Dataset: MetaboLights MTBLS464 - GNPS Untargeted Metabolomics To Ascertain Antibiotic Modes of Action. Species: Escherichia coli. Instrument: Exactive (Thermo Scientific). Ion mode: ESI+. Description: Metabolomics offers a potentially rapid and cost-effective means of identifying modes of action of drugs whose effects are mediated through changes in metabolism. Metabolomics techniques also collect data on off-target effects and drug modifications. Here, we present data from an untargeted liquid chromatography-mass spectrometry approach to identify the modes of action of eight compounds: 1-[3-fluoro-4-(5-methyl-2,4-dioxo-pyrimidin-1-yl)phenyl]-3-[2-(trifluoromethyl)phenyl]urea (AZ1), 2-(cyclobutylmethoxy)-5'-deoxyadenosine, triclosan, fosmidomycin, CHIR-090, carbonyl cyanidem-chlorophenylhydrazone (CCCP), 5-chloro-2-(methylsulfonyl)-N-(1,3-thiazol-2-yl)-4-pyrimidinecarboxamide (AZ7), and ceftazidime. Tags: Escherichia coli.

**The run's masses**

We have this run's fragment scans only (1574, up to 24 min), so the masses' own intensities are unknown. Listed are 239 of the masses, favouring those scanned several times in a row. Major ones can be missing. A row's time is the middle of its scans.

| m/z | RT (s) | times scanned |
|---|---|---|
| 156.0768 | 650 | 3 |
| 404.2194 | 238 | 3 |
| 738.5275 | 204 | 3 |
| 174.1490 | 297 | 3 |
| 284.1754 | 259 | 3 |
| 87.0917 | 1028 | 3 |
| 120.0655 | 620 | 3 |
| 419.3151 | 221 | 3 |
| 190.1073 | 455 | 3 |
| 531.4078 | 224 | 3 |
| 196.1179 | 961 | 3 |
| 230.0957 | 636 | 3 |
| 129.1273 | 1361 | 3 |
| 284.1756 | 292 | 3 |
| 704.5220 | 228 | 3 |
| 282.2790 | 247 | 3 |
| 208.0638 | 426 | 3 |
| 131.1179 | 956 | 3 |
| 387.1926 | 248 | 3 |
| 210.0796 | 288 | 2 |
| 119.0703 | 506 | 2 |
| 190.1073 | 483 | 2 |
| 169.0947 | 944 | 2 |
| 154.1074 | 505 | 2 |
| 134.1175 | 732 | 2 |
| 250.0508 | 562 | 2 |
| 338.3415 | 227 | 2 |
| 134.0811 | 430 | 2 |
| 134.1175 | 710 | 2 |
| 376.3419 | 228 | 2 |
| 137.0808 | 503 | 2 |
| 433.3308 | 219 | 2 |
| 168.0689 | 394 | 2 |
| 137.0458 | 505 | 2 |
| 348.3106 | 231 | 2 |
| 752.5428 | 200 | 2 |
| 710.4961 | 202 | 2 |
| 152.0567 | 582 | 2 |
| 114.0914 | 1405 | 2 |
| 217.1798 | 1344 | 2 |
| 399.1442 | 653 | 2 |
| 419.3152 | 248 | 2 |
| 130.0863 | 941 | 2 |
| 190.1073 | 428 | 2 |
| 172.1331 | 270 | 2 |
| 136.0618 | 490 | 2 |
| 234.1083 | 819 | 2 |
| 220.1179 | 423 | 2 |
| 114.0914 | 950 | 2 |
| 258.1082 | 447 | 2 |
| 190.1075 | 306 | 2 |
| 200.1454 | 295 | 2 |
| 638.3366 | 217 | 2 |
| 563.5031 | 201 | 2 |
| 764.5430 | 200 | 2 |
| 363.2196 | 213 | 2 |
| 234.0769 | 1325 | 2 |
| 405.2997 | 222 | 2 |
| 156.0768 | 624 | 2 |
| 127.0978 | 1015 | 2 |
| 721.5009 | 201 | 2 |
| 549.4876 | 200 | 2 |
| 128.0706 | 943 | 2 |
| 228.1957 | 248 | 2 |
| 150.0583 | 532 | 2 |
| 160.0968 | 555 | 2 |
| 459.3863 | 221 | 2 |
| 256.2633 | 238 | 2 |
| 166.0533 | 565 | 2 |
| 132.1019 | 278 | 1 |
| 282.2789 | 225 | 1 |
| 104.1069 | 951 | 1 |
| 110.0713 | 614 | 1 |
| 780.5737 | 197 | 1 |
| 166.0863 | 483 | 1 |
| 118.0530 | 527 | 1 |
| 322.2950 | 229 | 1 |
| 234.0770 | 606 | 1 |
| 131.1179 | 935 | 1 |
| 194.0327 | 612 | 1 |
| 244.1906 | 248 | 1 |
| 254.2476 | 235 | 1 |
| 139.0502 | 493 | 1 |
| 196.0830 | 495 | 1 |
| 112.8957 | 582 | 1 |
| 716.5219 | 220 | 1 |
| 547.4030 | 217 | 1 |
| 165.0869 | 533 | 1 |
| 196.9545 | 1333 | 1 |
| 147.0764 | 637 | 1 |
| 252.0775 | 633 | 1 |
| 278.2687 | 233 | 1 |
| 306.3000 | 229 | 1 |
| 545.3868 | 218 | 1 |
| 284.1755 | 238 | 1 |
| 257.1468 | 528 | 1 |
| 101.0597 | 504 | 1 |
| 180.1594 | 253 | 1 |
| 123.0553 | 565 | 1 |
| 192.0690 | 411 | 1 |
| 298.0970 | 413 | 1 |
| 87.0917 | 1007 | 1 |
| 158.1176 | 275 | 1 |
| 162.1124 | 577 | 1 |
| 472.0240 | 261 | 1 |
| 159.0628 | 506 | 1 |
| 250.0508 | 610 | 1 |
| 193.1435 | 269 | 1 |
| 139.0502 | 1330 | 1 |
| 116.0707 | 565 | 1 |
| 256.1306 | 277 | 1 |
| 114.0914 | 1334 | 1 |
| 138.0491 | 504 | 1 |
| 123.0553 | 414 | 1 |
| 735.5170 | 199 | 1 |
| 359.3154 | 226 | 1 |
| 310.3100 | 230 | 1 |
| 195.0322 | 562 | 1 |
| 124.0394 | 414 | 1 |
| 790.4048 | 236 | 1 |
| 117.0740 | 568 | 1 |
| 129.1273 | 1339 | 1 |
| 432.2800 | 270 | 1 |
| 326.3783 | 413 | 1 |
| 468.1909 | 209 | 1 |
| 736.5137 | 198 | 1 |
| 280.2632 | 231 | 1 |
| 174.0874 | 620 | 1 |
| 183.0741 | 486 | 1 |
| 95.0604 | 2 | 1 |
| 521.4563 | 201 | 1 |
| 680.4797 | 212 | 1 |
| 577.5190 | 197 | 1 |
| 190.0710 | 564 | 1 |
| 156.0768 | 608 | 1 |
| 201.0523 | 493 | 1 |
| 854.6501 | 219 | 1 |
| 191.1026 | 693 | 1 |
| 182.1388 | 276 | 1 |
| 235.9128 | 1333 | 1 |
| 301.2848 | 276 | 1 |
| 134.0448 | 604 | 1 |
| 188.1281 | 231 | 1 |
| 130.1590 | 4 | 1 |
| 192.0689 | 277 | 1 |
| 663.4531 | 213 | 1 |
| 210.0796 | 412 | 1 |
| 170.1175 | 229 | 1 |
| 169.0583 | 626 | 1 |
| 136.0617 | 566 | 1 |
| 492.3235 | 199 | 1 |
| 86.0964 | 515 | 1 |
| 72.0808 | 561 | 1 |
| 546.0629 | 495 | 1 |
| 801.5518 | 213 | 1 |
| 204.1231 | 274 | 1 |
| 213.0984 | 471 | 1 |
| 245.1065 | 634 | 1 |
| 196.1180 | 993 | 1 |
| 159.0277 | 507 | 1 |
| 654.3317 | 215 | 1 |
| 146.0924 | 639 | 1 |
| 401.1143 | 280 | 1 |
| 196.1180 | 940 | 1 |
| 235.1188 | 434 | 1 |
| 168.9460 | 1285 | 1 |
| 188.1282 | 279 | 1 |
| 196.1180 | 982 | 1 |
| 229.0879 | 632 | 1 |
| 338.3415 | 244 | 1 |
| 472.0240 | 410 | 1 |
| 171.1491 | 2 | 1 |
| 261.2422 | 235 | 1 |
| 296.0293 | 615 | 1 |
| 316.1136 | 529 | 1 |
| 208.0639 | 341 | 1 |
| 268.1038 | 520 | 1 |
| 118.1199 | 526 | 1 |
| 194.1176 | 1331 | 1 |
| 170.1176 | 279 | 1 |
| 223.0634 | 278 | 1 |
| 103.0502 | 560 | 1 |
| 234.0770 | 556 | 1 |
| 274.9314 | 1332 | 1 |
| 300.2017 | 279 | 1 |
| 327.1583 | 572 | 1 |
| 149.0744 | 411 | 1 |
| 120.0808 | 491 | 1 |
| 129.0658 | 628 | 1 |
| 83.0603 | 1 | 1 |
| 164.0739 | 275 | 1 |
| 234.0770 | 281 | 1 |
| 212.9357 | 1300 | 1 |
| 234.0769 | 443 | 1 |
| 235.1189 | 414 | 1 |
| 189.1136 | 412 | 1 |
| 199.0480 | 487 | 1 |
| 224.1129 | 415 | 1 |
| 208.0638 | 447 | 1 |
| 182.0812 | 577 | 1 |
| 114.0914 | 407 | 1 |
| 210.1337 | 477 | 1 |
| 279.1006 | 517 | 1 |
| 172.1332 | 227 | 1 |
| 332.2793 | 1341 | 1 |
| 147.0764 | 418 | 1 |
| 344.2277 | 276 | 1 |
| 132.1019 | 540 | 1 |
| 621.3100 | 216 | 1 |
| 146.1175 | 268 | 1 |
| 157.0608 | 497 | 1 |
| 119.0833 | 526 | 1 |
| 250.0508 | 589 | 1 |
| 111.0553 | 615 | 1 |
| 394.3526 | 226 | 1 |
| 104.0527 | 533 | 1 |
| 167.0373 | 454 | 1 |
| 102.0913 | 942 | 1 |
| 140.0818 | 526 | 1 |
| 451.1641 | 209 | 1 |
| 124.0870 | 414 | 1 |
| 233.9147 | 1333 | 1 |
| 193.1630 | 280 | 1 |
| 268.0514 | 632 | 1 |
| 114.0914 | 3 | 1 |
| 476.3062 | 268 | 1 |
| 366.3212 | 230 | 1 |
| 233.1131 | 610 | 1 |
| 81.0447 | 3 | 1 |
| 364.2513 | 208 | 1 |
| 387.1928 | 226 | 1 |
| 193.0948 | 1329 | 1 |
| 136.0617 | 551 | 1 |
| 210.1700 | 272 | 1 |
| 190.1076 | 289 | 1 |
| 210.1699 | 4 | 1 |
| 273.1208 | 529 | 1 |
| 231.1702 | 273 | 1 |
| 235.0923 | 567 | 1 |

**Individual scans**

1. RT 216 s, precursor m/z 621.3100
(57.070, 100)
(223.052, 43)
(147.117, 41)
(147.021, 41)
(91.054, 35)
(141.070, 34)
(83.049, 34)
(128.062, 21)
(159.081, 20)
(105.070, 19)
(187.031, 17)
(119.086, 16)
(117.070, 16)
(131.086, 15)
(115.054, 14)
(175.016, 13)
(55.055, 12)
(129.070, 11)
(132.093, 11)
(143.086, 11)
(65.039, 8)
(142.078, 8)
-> [M+H]+ of C33H50O7P2; a weak lead is CC(C)(C)c1ccc(OP2OCC3(CO2)COP(=O)(Oc2ccc(C(C)(C)C)cc2C(C)(C)C)OC3)c(C(C)(C)C)c1 or something close to it.
Peak assignments: 55.055: C4H7+; 57.070: C4H9+; 65.039: C5H5+; 83.049: C5H7O+; 91.054: C7H7+; 105.070: C8H9+; 115.054: C9H7+; 117.070: C9H9+; 119.086: C9H11+; 128.062: C10H8+•; 129.070: C10H9+; 131.086: C10H11+; 132.093: C10H12+•; 141.070: C11H9+; 143.086: C11H11+; 147.021: C5H8O3P+; 147.117: C11H15+; 159.081: C11H11O+; 175.016: C6H8O4P+; 223.052: C11H12O3P+
Possible structures for C33H50O7P2 [M+H]+ (probability): CC(C)(C)c1ccc(OP2OCC3(CO2)COP(=O)(Oc2ccc(C(C)(C)C)cc2C(C)(C)C)OC3)c(C(C)(C)C)c1, p=17%; CC(C)(C)c1ccc(OP2(=O)OCC3(CO2)COP(=O)(c2ccc(C(C)(C)C)cc2C(C)(C)C)OC3)c(C(C)(C)C)c1 (in silico), p=3%; something else, p=80%

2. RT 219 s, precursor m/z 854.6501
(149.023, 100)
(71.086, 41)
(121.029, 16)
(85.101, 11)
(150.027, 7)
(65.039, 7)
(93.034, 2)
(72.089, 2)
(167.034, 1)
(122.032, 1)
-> [2M+NH4]+ of C26H42O4; a weak lead is Diisononyl phthalate, CC(C)CCCCCCOC(=O)c1ccccc1C(=O)OCCCCCCC(C)C or something close to it. Likely class: Benzene and substituted derivatives. Another ion of the same compound would help confirm this.
Peak assignments: 65.039: C5H5+; 71.086: C5H11+; 85.101: C6H13+; 121.029: C7H5O2+; 149.023: C8H5O3+

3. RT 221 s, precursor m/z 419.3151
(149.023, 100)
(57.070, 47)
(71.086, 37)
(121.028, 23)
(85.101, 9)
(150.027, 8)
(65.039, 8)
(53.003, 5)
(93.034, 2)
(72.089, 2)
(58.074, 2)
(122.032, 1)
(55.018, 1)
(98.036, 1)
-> Appears at about the same time as scan 2, and the two masses fit one molecule, C26H42O4, as [2M+NH4]+ there and [M+H]+ here. C26H42O4, seen as [M+H]+. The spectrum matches Diisononyl phthalate, C(CCCC(C)C)CCOC(=O)c1ccccc1C(=O)OCCCCCCC(C)C (MSI level 2). No standard was run, so an isomer is possible. Compound class: Benzenoids / Benzene and substituted derivatives.
Peak assignments: 57.070: C4H9+; 65.039: C5H5+; 71.086: C5H11+; 85.101: C6H13+; 93.034: C6H5O+; 121.028: C7H5O2+; 149.023: C8H5O3+

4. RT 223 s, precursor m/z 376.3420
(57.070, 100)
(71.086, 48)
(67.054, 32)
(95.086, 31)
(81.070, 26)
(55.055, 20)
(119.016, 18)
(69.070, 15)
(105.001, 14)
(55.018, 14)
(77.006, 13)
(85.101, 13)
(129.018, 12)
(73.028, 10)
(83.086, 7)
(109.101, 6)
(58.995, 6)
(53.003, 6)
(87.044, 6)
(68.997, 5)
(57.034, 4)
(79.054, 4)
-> Tentatively the lipid MG 18:0 (C21H42O4, [M+NH4]+).
Peak assignments: 53.003: C3HO+; 55.018: C3H3O+; 55.055: C4H7+; 57.034: C3H5O+; 57.070: C4H9+; 67.054: C5H7+; 68.997: C3HO2+; 69.070: C5H9+; 71.086: C5H11+; 73.028: C3H5O2+; 79.054: C6H7+; 81.070: C6H9+; 83.086: C6H11+; 85.101: C6H13+; 87.044: C4H7O2+; 95.086: C7H11+; 109.101: C8H13+

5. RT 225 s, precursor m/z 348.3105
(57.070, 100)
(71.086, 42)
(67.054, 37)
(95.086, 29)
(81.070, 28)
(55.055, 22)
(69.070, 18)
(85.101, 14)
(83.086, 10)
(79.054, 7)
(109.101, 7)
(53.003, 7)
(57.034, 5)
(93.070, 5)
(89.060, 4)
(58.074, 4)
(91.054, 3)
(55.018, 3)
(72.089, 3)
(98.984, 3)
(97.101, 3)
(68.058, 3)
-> Tentatively the lipid MG 16:0 (C19H38O4, [M+NH4]+).
Peak assignments: 53.003: C3HO+; 55.055: C4H7+; 57.034: C3H5O+; 57.070: C4H9+; 67.054: C5H7+; 69.070: C5H9+; 71.086: C5H11+; 79.054: C6H7+; 81.070: C6H9+; 83.086: C6H11+; 85.101: C6H13+; 93.070: C7H9+; 95.086: C7H11+; 109.101: C8H13+

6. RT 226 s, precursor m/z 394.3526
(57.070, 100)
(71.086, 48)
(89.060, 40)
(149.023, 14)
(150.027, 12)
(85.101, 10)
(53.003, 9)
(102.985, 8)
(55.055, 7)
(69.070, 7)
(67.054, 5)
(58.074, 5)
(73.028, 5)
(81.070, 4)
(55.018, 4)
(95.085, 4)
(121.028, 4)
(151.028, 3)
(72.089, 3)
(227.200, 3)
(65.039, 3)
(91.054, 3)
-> [M+NH4]+ of C21H44O5; a weak lead is 2-[2-[2-(2-tridecoxyethoxy)ethoxy]ethoxy]ethanol, CCCCCCCCCCCCCOCCOCCOCCOCCO or something close to it.
Peak assignments: 53.003: C3HO+; 55.055: C4H7+; 57.070: C4H9+; 67.054: C5H7+; 69.070: C5H9+; 71.086: C5H11+; 73.028: C3H5O2+; 81.070: C6H9+; 85.101: C6H13+
Possible structures for C21H44O5 [M+NH4]+ (probability): 2-[2-[2-(2-tridecoxyethoxy)ethoxy]ethoxy]ethanol, CCCCCCCCCCCCCOCCOCCOCCOCCO, p=40%; something else, p=60%

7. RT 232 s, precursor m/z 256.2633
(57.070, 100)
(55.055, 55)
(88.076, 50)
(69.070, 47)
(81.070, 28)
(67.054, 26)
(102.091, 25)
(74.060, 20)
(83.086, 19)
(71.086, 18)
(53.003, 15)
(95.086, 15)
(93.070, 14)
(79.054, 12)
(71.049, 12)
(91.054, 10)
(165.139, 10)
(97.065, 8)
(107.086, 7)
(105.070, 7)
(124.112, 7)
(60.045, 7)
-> Tentative: Palmitamide (C16H33NO, [M+H]+), CCCCCCCCCCCCCCCC(N)=O, or a close isomer. In shorthand, FA 16:0 amide. The spectrum does not place double bonds or branches. Class: Lipids and lipid-like molecules > Fatty Acyls.
Peak assignments: 55.055: C4H7+; 57.070: C4H9+; 67.054: C5H7+; 69.070: C5H9+; 71.049: C4H7O+; 71.086: C5H11+; 74.060: C3H8NO+; 81.070: C6H9+; 83.086: C6H11+; 88.076: C4H10NO+; 95.086: C7H11+; 97.065: C6H9O+; 102.091: C5H12NO+

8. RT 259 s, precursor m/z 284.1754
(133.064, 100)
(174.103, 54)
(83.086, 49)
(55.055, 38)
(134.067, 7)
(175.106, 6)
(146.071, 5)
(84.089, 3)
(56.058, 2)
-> [M+H]+ of C17H21N3O; best candidate, uncertain: N-(1-prop-2-enylbenzimidazol-2-yl)cyclohexanecarboxamide, C=CCn1c(NC(=O)C2CCCCC2)nc2ccccc21. Likely class: Benzimidazoles.
Peak assignments: 55.055: C4H7+; 83.086: C6H11+; 133.064: C7H7N3+•; 146.071: C8H8N3+; 174.103: C10H12N3+
Possible structures for C17H21N3O [M+H]+ (probability): N-(1-prop-2-enylbenzimidazol-2-yl)cyclohexanecarboxamide, C=CCn1c(NC(=O)C2CCCCC2)nc2ccccc21, p=56%; something else, p=44%

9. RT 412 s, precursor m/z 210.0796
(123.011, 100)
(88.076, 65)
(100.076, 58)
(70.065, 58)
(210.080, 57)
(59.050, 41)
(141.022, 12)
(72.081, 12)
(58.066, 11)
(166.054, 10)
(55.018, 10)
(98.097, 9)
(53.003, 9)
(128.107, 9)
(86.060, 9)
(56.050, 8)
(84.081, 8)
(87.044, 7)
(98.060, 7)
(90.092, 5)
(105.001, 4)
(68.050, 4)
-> Likely 3[N-Morpholino]propane sulfonic acid, O=S(=O)(O)CCCN1CCOCC1 (C7H15NO4S, [M+H]+). Likely class: Oxazinanes.
Peak assignments: 53.003: C3HO+; 55.018: C3H3O+; 56.050: C3H6N+; 58.066: C3H8N+; 59.050: C3H7O+; 70.065: C4H8N+; 72.081: C4H10N+; 84.081: C5H10N+; 86.060: C4H8NO+ (piece *N1CCOCC1); 87.044: C4H7O2+; 88.076: C4H10NO+ (piece *N1CCOCC1); 90.092: C4H12NO+; 98.060: C5H8NO+; 98.097: C6H12N+; 100.076: C5H10NO+ methylene-morpholinium; 105.001: C3H5O2S+; 123.011: C3H7O3S+ (loss of C4H9NO); 128.107: C7H14NO+ (piece *CCCN1CCOCC1); 141.022: C3H9O4S+ (loss of C4H7N); 166.054: C5H12NO3S+ (loss of C2H4O); 210.080: precursor
Possible structures for C7H15NO4S [M+H]+ (probability): 3[N-Morpholino]propane sulfonic acid, O=S(=O)(O)CCCN1CCOCC1, p=81%; something else, p=19%

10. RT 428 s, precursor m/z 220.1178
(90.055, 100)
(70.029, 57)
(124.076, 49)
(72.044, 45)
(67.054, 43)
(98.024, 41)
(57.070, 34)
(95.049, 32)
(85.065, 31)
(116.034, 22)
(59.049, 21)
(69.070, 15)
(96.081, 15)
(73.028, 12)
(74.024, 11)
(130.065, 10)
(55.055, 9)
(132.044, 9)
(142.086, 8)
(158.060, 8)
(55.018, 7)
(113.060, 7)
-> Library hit: pantothenic acid; C9H17NO5; [M+H]+; C(O)C(C)(C)C(O)C(=O)NCCC(=O)O. Compound class: Organooxygen compounds.
Peak assignments: 55.018: C3H3O+; 55.055: C4H7+; 57.070: C4H9+; 59.049: C3H7O+; 67.054: C5H7+; 69.070: C5H9+; 70.029: C3H4NO+; 72.044: C3H6NO+; 73.028: C3H5O2+; 74.024: C2H4NO2+; 85.065: C5H9O+; 90.055: C3H8NO2+; 95.049: C6H7O+; 96.081: C6H10N+; 98.024: C4H4NO2+; 113.060: C6H9O2+; 116.034: C4H6NO3+ (piece *C(=O)NCCC(=O)O); 124.076: C7H10NO+; 142.086: C7H12NO2+ (loss of C2H6O3)

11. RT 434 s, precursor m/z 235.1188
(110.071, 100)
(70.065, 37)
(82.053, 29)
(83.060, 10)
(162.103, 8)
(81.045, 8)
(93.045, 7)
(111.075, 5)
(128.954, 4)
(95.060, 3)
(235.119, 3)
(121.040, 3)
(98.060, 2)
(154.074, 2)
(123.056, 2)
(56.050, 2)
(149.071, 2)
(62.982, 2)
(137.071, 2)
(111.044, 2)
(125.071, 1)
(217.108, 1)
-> Putatively Cyclo(his-pro) (C11H14N4O2, [M+H]+): O=C1NC(Cc2cnc[nH]2)C(=O)N2CCCC12. Belongs to Organic acids and derivatives > Carboxylic acids and derivatives.
Peak assignments: 56.050: C3H6N+; 70.065: C4H8N+ pyrrolinium (proline/pyrrolidine immonium); 81.045: C4H5N2+ (piece *Cc1cnc[nH]1); 83.060: C4H7N2+ (piece *Cc1cnc[nH]1); 93.045: C5H5N2+; 95.060: C5H7N2+; 98.060: C5H8NO+; 110.071: C5H8N3+ histidine immonium; 121.040: C6H5N2O+; 123.056: C6H7N2O+; 125.071: C6H9N2O+; 137.071: C7H9N2O+ (loss of C4H6N2O); 149.071: C8H9N2O+ (loss of C3H6N2O); 162.103: C9H12N3+ (loss of C2H3NO2); 235.119: precursor

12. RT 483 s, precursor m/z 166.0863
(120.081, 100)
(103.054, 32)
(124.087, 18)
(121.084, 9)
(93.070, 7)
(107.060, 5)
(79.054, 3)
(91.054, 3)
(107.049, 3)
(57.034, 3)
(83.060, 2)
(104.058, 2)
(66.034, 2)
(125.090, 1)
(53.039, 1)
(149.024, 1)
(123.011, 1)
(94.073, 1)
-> Neutral formula C9H11NO2 ([M+H]+); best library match Phenylalanine, SMILES NC(Cc1ccccc1)C(=O)O. Class: Carboxylic acids and derivatives.
Peak assignments: 53.039: C4H5+; 79.054: C6H7+ (piece *c1ccccc1); 91.054: C7H7+ benzyl/tropylium; 93.070: C7H9+ (piece *Cc1ccccc1); 103.054: C8H7+ (loss of CH5NO2); 107.049: C7H7O+ (loss of C2H5NO); 120.081: C8H10N+ phenylalanine immonium

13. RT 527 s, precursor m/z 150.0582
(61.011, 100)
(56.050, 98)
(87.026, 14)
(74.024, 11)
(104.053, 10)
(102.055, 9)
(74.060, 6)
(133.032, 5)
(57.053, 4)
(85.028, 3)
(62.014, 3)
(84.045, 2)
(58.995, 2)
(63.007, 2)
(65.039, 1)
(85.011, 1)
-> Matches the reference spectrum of Methionine. Formula C5H11NO2S, ion [M+H]+, structure O=C(O)C(N)CCSC. Class: Carboxylic acids and derivatives.
Peak assignments: 56.050: C3H6N+ (loss of C2H6O2S); 58.995: C2H3S+ (loss of C3H9NO2); 61.011: C2H5S+ (loss of C3H7NO2); 74.024: C2H4NO2+ (loss of C3H8S); 74.060: C3H8NO+ (loss of C2H4OS); 84.045: C4H6NO+; 85.011: C4H5S+; 85.028: C4H5O2+; 87.026: C4H7S+ (loss of CH5NO2); 102.055: C4H8NO2+ (loss of CH4S); 104.053: C4H10NS+ (loss of CH2O2); 133.032: C5H9O2S+ (loss of NH3)

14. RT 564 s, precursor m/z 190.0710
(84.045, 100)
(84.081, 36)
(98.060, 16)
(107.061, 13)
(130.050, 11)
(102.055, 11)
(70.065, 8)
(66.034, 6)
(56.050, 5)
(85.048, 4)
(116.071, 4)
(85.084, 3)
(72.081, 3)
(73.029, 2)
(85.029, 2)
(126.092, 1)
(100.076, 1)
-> Tentative: N-acetyl-dl-glutamic acid (C7H11NO5, [M+H]+), CC(=O)NC(CCC(=O)O)C(=O)O, or a close isomer. Belongs to Carboxylic acids and derivatives.
Peak assignments: 56.050: C3H6N+; 84.045: C4H6NO+; 85.029: C4H5O2+; 102.055: C4H8NO2+ (loss of C3H4O3); 130.050: C5H8NO3+ (loss of C2H4O2)

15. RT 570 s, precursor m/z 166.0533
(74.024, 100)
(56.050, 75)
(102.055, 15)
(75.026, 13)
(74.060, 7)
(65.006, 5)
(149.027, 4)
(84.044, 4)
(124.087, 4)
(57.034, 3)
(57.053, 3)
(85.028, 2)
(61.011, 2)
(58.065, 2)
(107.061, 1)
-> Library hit: Methionine sulfoxide; C5H11NO3S; [M+H]+; C[S+]([O-])CCC(N)C(=O)O. Belongs to Organic acids and derivatives > Carboxylic acids and derivatives.
Peak assignments: 56.050: C3H6N+; 57.034: C3H5O+; 58.065: C3H8N+; 61.011: C2H5S+; 65.006: CH5OS+; 74.024: C2H4NO2+ (loss of C3H8OS); 74.060: C3H8NO+ (loss of C2H4O2S); 84.044: C4H6NO+; 85.028: C4H5O2+; 102.055: C4H8NO2+ (piece *CCC(N)C(=O)O); 149.027: C5H9O3S+ (loss of NH3)

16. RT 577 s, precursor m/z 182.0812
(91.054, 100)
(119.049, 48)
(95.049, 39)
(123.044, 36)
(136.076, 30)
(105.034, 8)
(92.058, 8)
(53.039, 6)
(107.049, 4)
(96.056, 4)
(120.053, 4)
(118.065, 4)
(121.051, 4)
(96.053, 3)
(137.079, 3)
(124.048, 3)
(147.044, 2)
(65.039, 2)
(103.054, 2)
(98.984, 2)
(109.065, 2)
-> Level 2: Tyrosine | C9H11NO3 | [M+H]+ | NC(Cc1ccc(O)cc1)C(=O)O. (Organic acids and derivatives > Carboxylic acids and derivatives).
Peak assignments: 91.054: C7H7+ benzyl/tropylium; 95.049: C6H7O+ (piece *c1ccc(O)cc1); 119.049: C8H7O+ (loss of CH5NO2); 123.044: C7H7O2+ (loss of C2H5NO); 136.076: C8H10NO+ tyrosine immonium

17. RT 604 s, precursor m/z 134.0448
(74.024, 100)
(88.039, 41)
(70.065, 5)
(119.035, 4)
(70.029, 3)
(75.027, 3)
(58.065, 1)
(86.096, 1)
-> Aspartic acid, NC(CC(=O)O)C(=O)O; C4H7NO4, [M+H]+. No standard was run. Likely class: Carboxylic acids and derivatives.
Peak assignments: 74.024: C2H4NO2+ (loss of C2H4O2); 88.039: C3H6NO2+ (loss of CH2O2)
Possible structures for C4H7NO4 [M+H]+ (probability): Aspartic acid, NC(CC(=O)O)C(=O)O, p=94%; something else, p=6%

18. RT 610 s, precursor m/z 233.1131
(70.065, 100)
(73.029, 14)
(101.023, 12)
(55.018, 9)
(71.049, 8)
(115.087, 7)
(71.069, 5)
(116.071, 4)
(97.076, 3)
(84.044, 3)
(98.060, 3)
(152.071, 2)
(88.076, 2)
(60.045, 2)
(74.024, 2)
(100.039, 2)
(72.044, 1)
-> [M+H]+ of C9H16N2O5; best candidate, uncertain: N2-Succinyl-ornithine, NCCCC(NC(=O)CCC(=O)O)C(=O)O. Likely class: Carboxylic acids and derivatives.
Peak assignments: 55.018: C3H3O+; 70.065: C4H8N+; 71.049: C4H7O+; 73.029: C3H5O2+; 101.023: C4H5O3+; 115.087: C5H11N2O+; 116.071: C5H10NO2+
Possible structures for C9H16N2O5 [M+H]+ (probability): N2-Succinyl-ornithine, NCCCC(NC(=O)CCC(=O)O)C(=O)O, p=67%; something else, p=33%

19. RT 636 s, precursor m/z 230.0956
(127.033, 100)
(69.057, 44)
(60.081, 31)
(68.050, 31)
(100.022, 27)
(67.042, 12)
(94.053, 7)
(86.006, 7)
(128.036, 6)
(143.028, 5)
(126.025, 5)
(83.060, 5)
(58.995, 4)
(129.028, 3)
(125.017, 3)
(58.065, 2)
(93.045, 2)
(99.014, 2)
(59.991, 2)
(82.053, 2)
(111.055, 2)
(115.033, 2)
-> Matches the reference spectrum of Ergothioneine. Formula C9H15N3O2S, ion [M+H]+, structure C[N+](C)(C)C(Cc1c[nH]c(=S)[nH]1)C(=O)[O-]. Class: Organic acids and derivatives / Carboxylic acids and derivatives.
Peak assignments: 58.065: C3H8N+; 58.995: C2H3S+; 59.991: CH2NS+; 60.081: C3H10N+ protonated trimethylamine; 68.050: C4H6N+; 83.060: C4H7N2+; 86.006: C3H4NS+; 93.045: C5H5N2+; 100.022: C4H6NS+; 115.033: C4H7N2S+ (piece *Cc1c[nH]c(=S)[nH]1); 125.017: C5H5N2S+; 127.033: C5H7N2S+; 143.028: C5H7N2OS+ (loss of C4H9NO)

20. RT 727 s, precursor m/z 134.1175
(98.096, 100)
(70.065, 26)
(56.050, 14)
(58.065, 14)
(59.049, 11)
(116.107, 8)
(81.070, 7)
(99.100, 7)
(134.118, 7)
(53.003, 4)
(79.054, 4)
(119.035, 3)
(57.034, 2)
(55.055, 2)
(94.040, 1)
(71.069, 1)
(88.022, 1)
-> C6H15NO2, [M+H]+: Diisopropanolamine or an isomer (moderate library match). CC(O)CNCC(C)O.
Peak assignments: 56.050: C3H6N+; 58.065: C3H8N+ (loss of C3H8O2); 59.049: C3H7O+ (loss of C3H9NO); 70.065: C4H8N+; 81.070: C6H9+ (loss of 2 H2O + NH3); 98.096: C6H12N+ (loss of 2 H2O); 116.107: C6H14NO+ (loss of H2O); 134.118: precursor

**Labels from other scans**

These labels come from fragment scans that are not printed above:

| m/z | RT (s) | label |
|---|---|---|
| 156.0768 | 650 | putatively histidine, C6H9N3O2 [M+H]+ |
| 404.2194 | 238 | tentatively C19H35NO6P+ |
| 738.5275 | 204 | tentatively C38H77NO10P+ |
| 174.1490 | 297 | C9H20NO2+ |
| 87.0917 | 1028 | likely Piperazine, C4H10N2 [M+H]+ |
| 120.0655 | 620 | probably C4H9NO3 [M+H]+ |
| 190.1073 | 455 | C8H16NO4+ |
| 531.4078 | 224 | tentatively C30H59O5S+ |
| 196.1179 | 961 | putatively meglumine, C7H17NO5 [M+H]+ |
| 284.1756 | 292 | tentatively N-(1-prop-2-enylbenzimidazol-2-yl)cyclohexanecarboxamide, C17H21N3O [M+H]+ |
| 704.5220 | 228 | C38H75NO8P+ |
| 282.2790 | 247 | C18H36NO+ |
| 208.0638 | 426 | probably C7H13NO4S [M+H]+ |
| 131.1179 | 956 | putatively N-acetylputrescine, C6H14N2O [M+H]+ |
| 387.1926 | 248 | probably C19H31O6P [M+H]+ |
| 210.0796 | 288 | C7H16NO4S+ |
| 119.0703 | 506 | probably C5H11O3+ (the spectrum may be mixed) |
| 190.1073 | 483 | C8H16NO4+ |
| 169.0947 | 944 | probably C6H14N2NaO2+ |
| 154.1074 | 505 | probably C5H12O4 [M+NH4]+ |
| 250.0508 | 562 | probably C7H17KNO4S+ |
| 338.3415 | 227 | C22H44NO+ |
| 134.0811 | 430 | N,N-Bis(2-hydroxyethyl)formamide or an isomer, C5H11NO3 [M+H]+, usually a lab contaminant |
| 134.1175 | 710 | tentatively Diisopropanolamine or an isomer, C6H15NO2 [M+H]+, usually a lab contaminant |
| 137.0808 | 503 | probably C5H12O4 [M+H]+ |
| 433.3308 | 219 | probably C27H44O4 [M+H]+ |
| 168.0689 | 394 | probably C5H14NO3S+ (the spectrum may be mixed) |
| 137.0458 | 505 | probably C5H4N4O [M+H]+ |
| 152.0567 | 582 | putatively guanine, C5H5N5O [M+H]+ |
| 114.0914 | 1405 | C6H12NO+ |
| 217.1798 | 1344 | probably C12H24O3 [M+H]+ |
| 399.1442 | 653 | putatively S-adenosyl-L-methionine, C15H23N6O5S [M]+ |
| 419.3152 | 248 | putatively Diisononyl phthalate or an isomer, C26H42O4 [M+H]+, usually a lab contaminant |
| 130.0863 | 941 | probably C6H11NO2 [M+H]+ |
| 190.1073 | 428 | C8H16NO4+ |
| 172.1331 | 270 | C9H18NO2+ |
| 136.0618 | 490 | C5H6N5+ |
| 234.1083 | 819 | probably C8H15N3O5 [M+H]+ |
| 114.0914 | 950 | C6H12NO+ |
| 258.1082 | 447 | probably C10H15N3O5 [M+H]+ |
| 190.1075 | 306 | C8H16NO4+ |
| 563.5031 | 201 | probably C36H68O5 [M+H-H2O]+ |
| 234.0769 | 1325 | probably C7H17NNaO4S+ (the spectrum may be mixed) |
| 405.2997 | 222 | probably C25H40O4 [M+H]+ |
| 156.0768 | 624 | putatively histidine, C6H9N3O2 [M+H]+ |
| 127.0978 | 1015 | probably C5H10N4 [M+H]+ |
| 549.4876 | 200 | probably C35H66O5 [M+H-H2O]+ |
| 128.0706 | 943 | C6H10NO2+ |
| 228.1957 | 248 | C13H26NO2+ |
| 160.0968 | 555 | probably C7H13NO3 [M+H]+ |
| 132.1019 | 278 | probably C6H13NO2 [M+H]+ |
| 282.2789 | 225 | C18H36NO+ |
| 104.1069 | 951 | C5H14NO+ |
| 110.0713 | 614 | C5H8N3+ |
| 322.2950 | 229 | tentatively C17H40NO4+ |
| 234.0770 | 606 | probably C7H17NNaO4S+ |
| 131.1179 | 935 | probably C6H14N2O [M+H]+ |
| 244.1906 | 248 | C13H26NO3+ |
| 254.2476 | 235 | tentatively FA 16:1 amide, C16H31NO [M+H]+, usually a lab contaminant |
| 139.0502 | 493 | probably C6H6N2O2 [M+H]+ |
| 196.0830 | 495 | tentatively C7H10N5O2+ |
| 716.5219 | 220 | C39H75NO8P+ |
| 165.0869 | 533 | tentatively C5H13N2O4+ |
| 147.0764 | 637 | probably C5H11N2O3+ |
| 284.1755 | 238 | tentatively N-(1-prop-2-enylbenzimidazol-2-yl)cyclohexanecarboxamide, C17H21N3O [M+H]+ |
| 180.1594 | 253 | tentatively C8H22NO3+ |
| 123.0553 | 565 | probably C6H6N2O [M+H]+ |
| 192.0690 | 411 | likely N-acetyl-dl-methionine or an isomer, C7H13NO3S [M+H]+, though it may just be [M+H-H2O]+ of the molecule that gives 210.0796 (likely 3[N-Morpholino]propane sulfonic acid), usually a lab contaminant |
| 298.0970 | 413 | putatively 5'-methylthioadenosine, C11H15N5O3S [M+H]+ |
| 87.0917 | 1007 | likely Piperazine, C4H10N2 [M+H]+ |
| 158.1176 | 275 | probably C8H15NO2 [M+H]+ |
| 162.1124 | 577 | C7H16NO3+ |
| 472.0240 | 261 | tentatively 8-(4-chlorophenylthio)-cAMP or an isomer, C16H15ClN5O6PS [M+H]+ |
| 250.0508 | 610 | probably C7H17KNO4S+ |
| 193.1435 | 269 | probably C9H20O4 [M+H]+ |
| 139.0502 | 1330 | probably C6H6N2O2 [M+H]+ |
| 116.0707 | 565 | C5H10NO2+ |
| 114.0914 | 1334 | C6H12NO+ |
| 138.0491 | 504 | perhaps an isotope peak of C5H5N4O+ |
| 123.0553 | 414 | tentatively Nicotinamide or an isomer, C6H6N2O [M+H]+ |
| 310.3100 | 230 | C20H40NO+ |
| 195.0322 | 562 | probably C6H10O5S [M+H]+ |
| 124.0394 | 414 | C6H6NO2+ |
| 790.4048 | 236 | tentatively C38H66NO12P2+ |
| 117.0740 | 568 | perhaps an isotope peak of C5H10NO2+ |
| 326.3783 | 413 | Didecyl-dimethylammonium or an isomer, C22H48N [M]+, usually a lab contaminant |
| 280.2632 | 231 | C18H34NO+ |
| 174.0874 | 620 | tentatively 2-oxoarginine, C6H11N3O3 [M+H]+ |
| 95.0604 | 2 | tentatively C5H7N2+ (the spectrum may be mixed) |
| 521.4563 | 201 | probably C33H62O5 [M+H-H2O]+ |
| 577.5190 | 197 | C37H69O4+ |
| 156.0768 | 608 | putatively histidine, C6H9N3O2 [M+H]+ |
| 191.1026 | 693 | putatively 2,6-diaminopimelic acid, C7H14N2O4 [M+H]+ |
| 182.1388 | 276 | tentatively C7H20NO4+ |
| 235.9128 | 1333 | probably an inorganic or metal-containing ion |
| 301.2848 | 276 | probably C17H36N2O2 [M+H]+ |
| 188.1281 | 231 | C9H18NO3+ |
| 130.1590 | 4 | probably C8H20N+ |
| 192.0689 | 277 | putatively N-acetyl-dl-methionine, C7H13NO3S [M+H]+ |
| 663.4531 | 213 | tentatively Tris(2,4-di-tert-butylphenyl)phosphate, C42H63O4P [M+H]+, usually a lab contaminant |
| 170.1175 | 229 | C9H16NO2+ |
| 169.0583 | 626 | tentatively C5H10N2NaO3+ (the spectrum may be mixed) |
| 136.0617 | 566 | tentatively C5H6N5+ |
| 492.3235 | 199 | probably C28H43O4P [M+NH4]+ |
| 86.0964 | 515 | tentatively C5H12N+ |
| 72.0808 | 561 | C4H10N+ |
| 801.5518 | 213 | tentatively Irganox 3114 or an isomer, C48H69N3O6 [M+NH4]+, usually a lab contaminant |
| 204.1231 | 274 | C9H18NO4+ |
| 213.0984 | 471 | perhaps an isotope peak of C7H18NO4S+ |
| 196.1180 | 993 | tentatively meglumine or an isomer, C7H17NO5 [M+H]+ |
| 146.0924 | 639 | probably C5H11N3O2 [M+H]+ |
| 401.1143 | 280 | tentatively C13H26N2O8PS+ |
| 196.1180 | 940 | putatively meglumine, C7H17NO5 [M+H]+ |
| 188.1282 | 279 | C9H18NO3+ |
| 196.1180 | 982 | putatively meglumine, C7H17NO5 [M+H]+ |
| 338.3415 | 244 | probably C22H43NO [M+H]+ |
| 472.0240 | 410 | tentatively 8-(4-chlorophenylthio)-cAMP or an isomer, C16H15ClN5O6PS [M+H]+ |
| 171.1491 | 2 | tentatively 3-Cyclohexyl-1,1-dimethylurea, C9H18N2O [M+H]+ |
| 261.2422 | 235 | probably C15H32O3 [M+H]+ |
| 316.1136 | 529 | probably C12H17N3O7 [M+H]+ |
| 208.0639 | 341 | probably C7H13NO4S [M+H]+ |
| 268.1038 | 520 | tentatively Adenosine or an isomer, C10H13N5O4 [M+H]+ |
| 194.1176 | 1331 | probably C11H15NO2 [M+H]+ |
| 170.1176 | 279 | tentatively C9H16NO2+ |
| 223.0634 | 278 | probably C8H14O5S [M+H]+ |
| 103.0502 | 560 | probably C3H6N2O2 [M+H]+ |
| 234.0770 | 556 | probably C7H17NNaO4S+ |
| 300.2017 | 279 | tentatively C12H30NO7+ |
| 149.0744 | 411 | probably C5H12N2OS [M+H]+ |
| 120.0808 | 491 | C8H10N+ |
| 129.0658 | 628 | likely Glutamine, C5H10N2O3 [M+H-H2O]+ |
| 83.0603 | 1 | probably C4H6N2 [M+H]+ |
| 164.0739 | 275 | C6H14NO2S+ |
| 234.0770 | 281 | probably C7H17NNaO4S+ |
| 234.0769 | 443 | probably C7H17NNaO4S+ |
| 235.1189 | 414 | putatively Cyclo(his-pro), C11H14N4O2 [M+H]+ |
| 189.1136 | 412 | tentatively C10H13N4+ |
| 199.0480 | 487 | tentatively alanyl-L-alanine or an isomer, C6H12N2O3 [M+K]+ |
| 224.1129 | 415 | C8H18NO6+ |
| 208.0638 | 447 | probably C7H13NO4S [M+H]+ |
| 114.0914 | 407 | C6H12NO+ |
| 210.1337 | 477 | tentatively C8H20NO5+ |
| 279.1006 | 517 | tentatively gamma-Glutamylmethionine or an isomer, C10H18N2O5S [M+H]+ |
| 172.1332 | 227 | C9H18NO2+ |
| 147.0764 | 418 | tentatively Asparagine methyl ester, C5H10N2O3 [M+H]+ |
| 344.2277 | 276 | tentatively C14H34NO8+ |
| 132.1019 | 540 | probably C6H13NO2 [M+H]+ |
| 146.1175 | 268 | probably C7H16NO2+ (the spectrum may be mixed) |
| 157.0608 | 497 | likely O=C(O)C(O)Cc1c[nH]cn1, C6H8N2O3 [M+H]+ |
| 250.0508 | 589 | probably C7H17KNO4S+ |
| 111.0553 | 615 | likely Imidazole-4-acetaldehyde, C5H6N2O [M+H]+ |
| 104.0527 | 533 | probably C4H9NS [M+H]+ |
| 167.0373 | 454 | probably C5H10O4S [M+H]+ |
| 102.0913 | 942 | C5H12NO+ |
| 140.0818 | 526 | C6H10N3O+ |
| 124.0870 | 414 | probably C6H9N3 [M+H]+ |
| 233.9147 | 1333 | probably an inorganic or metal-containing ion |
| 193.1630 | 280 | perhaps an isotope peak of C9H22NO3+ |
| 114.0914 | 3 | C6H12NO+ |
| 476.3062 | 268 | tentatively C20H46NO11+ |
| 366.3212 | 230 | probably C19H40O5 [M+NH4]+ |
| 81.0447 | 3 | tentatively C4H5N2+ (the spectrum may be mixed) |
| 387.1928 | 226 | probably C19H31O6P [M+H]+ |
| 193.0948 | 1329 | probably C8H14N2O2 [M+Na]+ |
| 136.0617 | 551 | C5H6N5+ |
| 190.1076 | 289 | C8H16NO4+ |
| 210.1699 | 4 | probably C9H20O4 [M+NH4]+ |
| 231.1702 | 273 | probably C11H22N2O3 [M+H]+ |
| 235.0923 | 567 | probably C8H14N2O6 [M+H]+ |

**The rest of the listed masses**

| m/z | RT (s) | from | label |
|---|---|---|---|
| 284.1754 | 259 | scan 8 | tentatively N-(1-prop-2-enylbenzimidazol-2-yl)cyclohexanecarboxamide, C17H21N3O [M+H]+ |
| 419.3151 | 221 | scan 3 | putatively Diisononyl phthalate or an isomer, C26H42O4 [M+H]+, usually a lab contaminant |
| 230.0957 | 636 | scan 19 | putatively Ergothioneine, C9H15N3O2S [M+H]+ |
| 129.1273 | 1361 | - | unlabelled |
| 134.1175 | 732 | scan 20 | tentatively Diisopropanolamine or an isomer, C6H15NO2 [M+H]+, usually a lab contaminant |
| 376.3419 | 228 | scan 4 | tentatively MG 18:0, C21H42O4 [M+NH4]+ |
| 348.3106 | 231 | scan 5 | tentatively MG 16:0, C19H38O4 [M+NH4]+ |
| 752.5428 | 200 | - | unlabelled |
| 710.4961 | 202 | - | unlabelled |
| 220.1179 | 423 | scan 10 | putatively pantothenic acid, C9H17NO5 [M+H]+ |
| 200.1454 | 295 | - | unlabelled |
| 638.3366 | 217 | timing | probably [M+NH4]+ of the molecule that gives 621.3100 (C33H50O7P2), usually a lab contaminant |
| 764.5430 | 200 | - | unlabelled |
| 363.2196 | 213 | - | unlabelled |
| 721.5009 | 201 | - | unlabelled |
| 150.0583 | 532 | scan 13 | putatively Methionine, C5H11NO2S [M+H]+ |
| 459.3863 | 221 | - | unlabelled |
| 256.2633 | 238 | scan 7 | tentatively Palmitamide or an isomer, C16H33NO [M+H]+, usually a lab contaminant |
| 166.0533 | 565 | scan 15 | putatively Methionine sulfoxide, C5H11NO3S [M+H]+ |
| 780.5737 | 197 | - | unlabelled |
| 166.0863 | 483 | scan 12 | putatively Phenylalanine, C9H11NO2 [M+H]+ |
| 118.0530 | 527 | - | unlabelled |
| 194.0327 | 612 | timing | probably [M+K]+ of the molecule that gives 156.0768 (putatively histidine) |
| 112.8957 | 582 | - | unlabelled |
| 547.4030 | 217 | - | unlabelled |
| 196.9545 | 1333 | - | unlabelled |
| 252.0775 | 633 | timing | probably [M+Na]+ of the molecule that gives 230.0957 (putatively Ergothioneine) |
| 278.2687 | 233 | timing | probably [M+NH4]+ of the molecule that gives 261.2422 (C15H32O3) |
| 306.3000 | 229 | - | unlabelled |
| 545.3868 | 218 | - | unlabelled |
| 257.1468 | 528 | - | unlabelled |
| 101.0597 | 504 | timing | probably [M+H-2H2O]+ of the molecule that gives 154.1074 (C5H12O4) |
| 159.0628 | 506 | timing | probably [M+Na]+ of the molecule that gives 137.0808 (C5H12O4) |
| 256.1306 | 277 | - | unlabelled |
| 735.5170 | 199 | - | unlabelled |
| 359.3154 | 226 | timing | probably [M+H]+ of the molecule that gives 376.3419 (tentatively MG 18:0) |
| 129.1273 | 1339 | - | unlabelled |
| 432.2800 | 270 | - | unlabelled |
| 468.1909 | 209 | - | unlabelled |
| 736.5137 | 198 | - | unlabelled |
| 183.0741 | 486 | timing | probably [M+Na]+ of the molecule that gives 199.0480 (tentatively alanyl-L-alanine or an isomer) |
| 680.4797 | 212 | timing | probably [M+NH4]+ of the molecule that gives 663.4531 (tentatively Tris(2,4-di-tert-butylphenyl)phosphate), usually a lab contaminant |
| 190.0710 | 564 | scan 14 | tentatively N-acetyl-dl-glutamic acid or an isomer, C7H11NO5 [M+H]+ |
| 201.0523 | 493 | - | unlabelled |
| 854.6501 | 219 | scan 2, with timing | probably [2M+NH4]+ of the molecule that gives 419.3151 (putatively Diisononyl phthalate or an isomer), usually a lab contaminant |
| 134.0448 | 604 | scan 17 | Aspartic acid, C4H7NO4 [M+H]+ |
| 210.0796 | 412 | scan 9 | likely 3[N-Morpholino]propane sulfonic acid, C7H15NO4S [M+H]+, usually a lab contaminant |
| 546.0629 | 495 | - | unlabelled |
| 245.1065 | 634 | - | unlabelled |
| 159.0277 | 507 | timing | probably [M+Na]+ of the molecule that gives 137.0458 (C5H4N4O) |
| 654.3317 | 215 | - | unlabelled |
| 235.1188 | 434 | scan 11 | putatively Cyclo(his-pro), C11H14N4O2 [M+H]+ |
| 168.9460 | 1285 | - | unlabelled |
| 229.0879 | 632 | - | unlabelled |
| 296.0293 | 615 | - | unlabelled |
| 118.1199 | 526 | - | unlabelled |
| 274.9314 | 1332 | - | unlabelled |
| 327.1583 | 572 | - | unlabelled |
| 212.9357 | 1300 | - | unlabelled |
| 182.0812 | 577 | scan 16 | putatively Tyrosine, C9H11NO3 [M+H]+ |
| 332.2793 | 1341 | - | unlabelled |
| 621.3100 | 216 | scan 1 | tentatively CC(C)(C)c1ccc(OP2OCC3(CO2)COP(=O)(Oc2ccc(C(C)(C)C)cc2C(C)(C)C)OC3)c(C(C)(C)C)c1 or an isomer, C33H50O7P2 [M+H]+, usually a lab contaminant |
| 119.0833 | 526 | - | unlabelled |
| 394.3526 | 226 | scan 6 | tentatively 2-[2-[2-(2-tridecoxyethoxy)ethoxy]ethoxy]ethanol or an isomer, C21H44O5 [M+NH4]+, usually a lab contaminant |
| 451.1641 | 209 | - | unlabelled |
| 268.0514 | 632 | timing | probably [M+K]+ of the molecule that gives 230.0957 (putatively Ergothioneine) |
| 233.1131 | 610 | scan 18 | tentatively N2-Succinyl-ornithine, C9H16N2O5 [M+H]+ |
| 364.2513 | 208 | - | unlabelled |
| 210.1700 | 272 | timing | probably [M+NH4]+ of the molecule that gives 193.1435 (C9H20O4) |
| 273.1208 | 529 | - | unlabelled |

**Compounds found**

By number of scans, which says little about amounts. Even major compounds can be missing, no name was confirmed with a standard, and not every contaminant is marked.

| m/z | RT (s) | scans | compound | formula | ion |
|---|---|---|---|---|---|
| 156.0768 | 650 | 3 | putatively histidine | C6H9N3O2 | [M+H]+ |
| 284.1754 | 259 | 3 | tentatively N-(1-prop-2-enylbenzimidazol-2-yl)cyclohexanecarboxamide | C17H21N3O | [M+H]+ |
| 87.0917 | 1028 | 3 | likely Piperazine | C4H10N2 | [M+H]+ |
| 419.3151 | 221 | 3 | putatively Diisononyl phthalate or an isomer, usually a lab contaminant | C26H42O4 | [M+H]+ |
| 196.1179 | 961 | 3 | putatively meglumine | C7H17NO5 | [M+H]+ |
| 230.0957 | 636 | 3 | putatively Ergothioneine | C9H15N3O2S | [M+H]+ |
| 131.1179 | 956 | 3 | putatively N-acetylputrescine | C6H14N2O | [M+H]+ |
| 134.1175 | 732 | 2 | tentatively Diisopropanolamine or an isomer, usually a lab contaminant | C6H15NO2 | [M+H]+ |
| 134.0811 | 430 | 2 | N,N-Bis(2-hydroxyethyl)formamide or an isomer, usually a lab contaminant | C5H11NO3 | [M+H]+ |
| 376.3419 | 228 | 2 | tentatively MG 18:0 | C21H42O4 | [M+NH4]+ |
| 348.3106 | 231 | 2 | tentatively MG 16:0 | C19H38O4 | [M+NH4]+ |
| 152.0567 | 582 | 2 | putatively guanine | C5H5N5O | [M+H]+ |
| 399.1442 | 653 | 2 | putatively S-adenosyl-L-methionine | C15H23N6O5S | [M]+ |
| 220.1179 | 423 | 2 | putatively pantothenic acid | C9H17NO5 | [M+H]+ |
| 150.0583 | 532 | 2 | putatively Methionine | C5H11NO2S | [M+H]+ |
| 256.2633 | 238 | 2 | tentatively Palmitamide or an isomer, usually a lab contaminant | C16H33NO | [M+H]+ |
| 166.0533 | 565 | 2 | putatively Methionine sulfoxide | C5H11NO3S | [M+H]+ |
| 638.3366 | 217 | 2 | tentatively CC(C)(C)c1ccc(OP2OCC3(CO2)COP(=O)(Oc2ccc(C(C)(C)C)cc2C(C)(C)C)OC3)c(C(C)(C)C)c1 or an isomer, usually a lab contaminant | C33H50O7P2 | probably [M+NH4]+ |
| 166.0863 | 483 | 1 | putatively Phenylalanine | C9H11NO2 | [M+H]+ |
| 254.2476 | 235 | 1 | tentatively FA 16:1 amide, usually a lab contaminant | C16H31NO | [M+H]+ |
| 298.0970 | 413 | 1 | putatively 5'-methylthioadenosine | C11H15N5O3S | [M+H]+ |
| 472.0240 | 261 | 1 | tentatively 8-(4-chlorophenylthio)-cAMP or an isomer | C16H15ClN5O6PS | [M+H]+ |
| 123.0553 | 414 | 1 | tentatively Nicotinamide or an isomer | C6H6N2O | [M+H]+ |
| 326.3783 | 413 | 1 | Didecyl-dimethylammonium or an isomer, usually a lab contaminant | C22H48N | [M]+ |
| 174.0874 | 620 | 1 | tentatively 2-oxoarginine | C6H11N3O3 | [M+H]+ |
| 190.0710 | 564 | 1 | tentatively N-acetyl-dl-glutamic acid or an isomer | C7H11NO5 | [M+H]+ |
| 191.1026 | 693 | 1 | putatively 2,6-diaminopimelic acid | C7H14N2O4 | [M+H]+ |
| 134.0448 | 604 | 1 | Aspartic acid | C4H7NO4 | [M+H]+ |
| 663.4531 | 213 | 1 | tentatively Tris(2,4-di-tert-butylphenyl)phosphate, usually a lab contaminant | C42H63O4P | [M+H]+ |
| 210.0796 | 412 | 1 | likely 3[N-Morpholino]propane sulfonic acid, usually a lab contaminant | C7H15NO4S | [M+H]+ |
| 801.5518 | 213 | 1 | tentatively Irganox 3114 or an isomer, usually a lab contaminant | C48H69N3O6 | [M+NH4]+ |
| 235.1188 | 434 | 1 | putatively Cyclo(his-pro) | C11H14N4O2 | [M+H]+ |
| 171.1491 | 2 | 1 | tentatively 3-Cyclohexyl-1,1-dimethylurea | C9H18N2O | [M+H]+ |
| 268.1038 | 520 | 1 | tentatively Adenosine or an isomer | C10H13N5O4 | [M+H]+ |
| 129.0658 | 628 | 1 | likely Glutamine | C5H10N2O3 | [M+H-H2O]+ |
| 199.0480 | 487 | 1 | tentatively alanyl-L-alanine or an isomer | C6H12N2O3 | [M+K]+ |
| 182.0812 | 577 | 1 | putatively Tyrosine | C9H11NO3 | [M+H]+ |
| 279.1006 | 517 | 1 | tentatively gamma-Glutamylmethionine or an isomer | C10H18N2O5S | [M+H]+ |
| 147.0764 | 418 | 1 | tentatively Asparagine methyl ester | C5H10N2O3 | [M+H]+ |
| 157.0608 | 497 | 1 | likely O=C(O)C(O)Cc1c[nH]cn1 | C6H8N2O3 | [M+H]+ |
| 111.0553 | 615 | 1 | likely Imidazole-4-acetaldehyde | C5H6N2O | [M+H]+ |
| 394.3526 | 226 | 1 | tentatively 2-[2-[2-(2-tridecoxyethoxy)ethoxy]ethoxy]ethanol or an isomer, usually a lab contaminant | C21H44O5 | [M+NH4]+ |
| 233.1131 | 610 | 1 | tentatively N2-Succinyl-ornithine | C9H16N2O5 | [M+H]+ |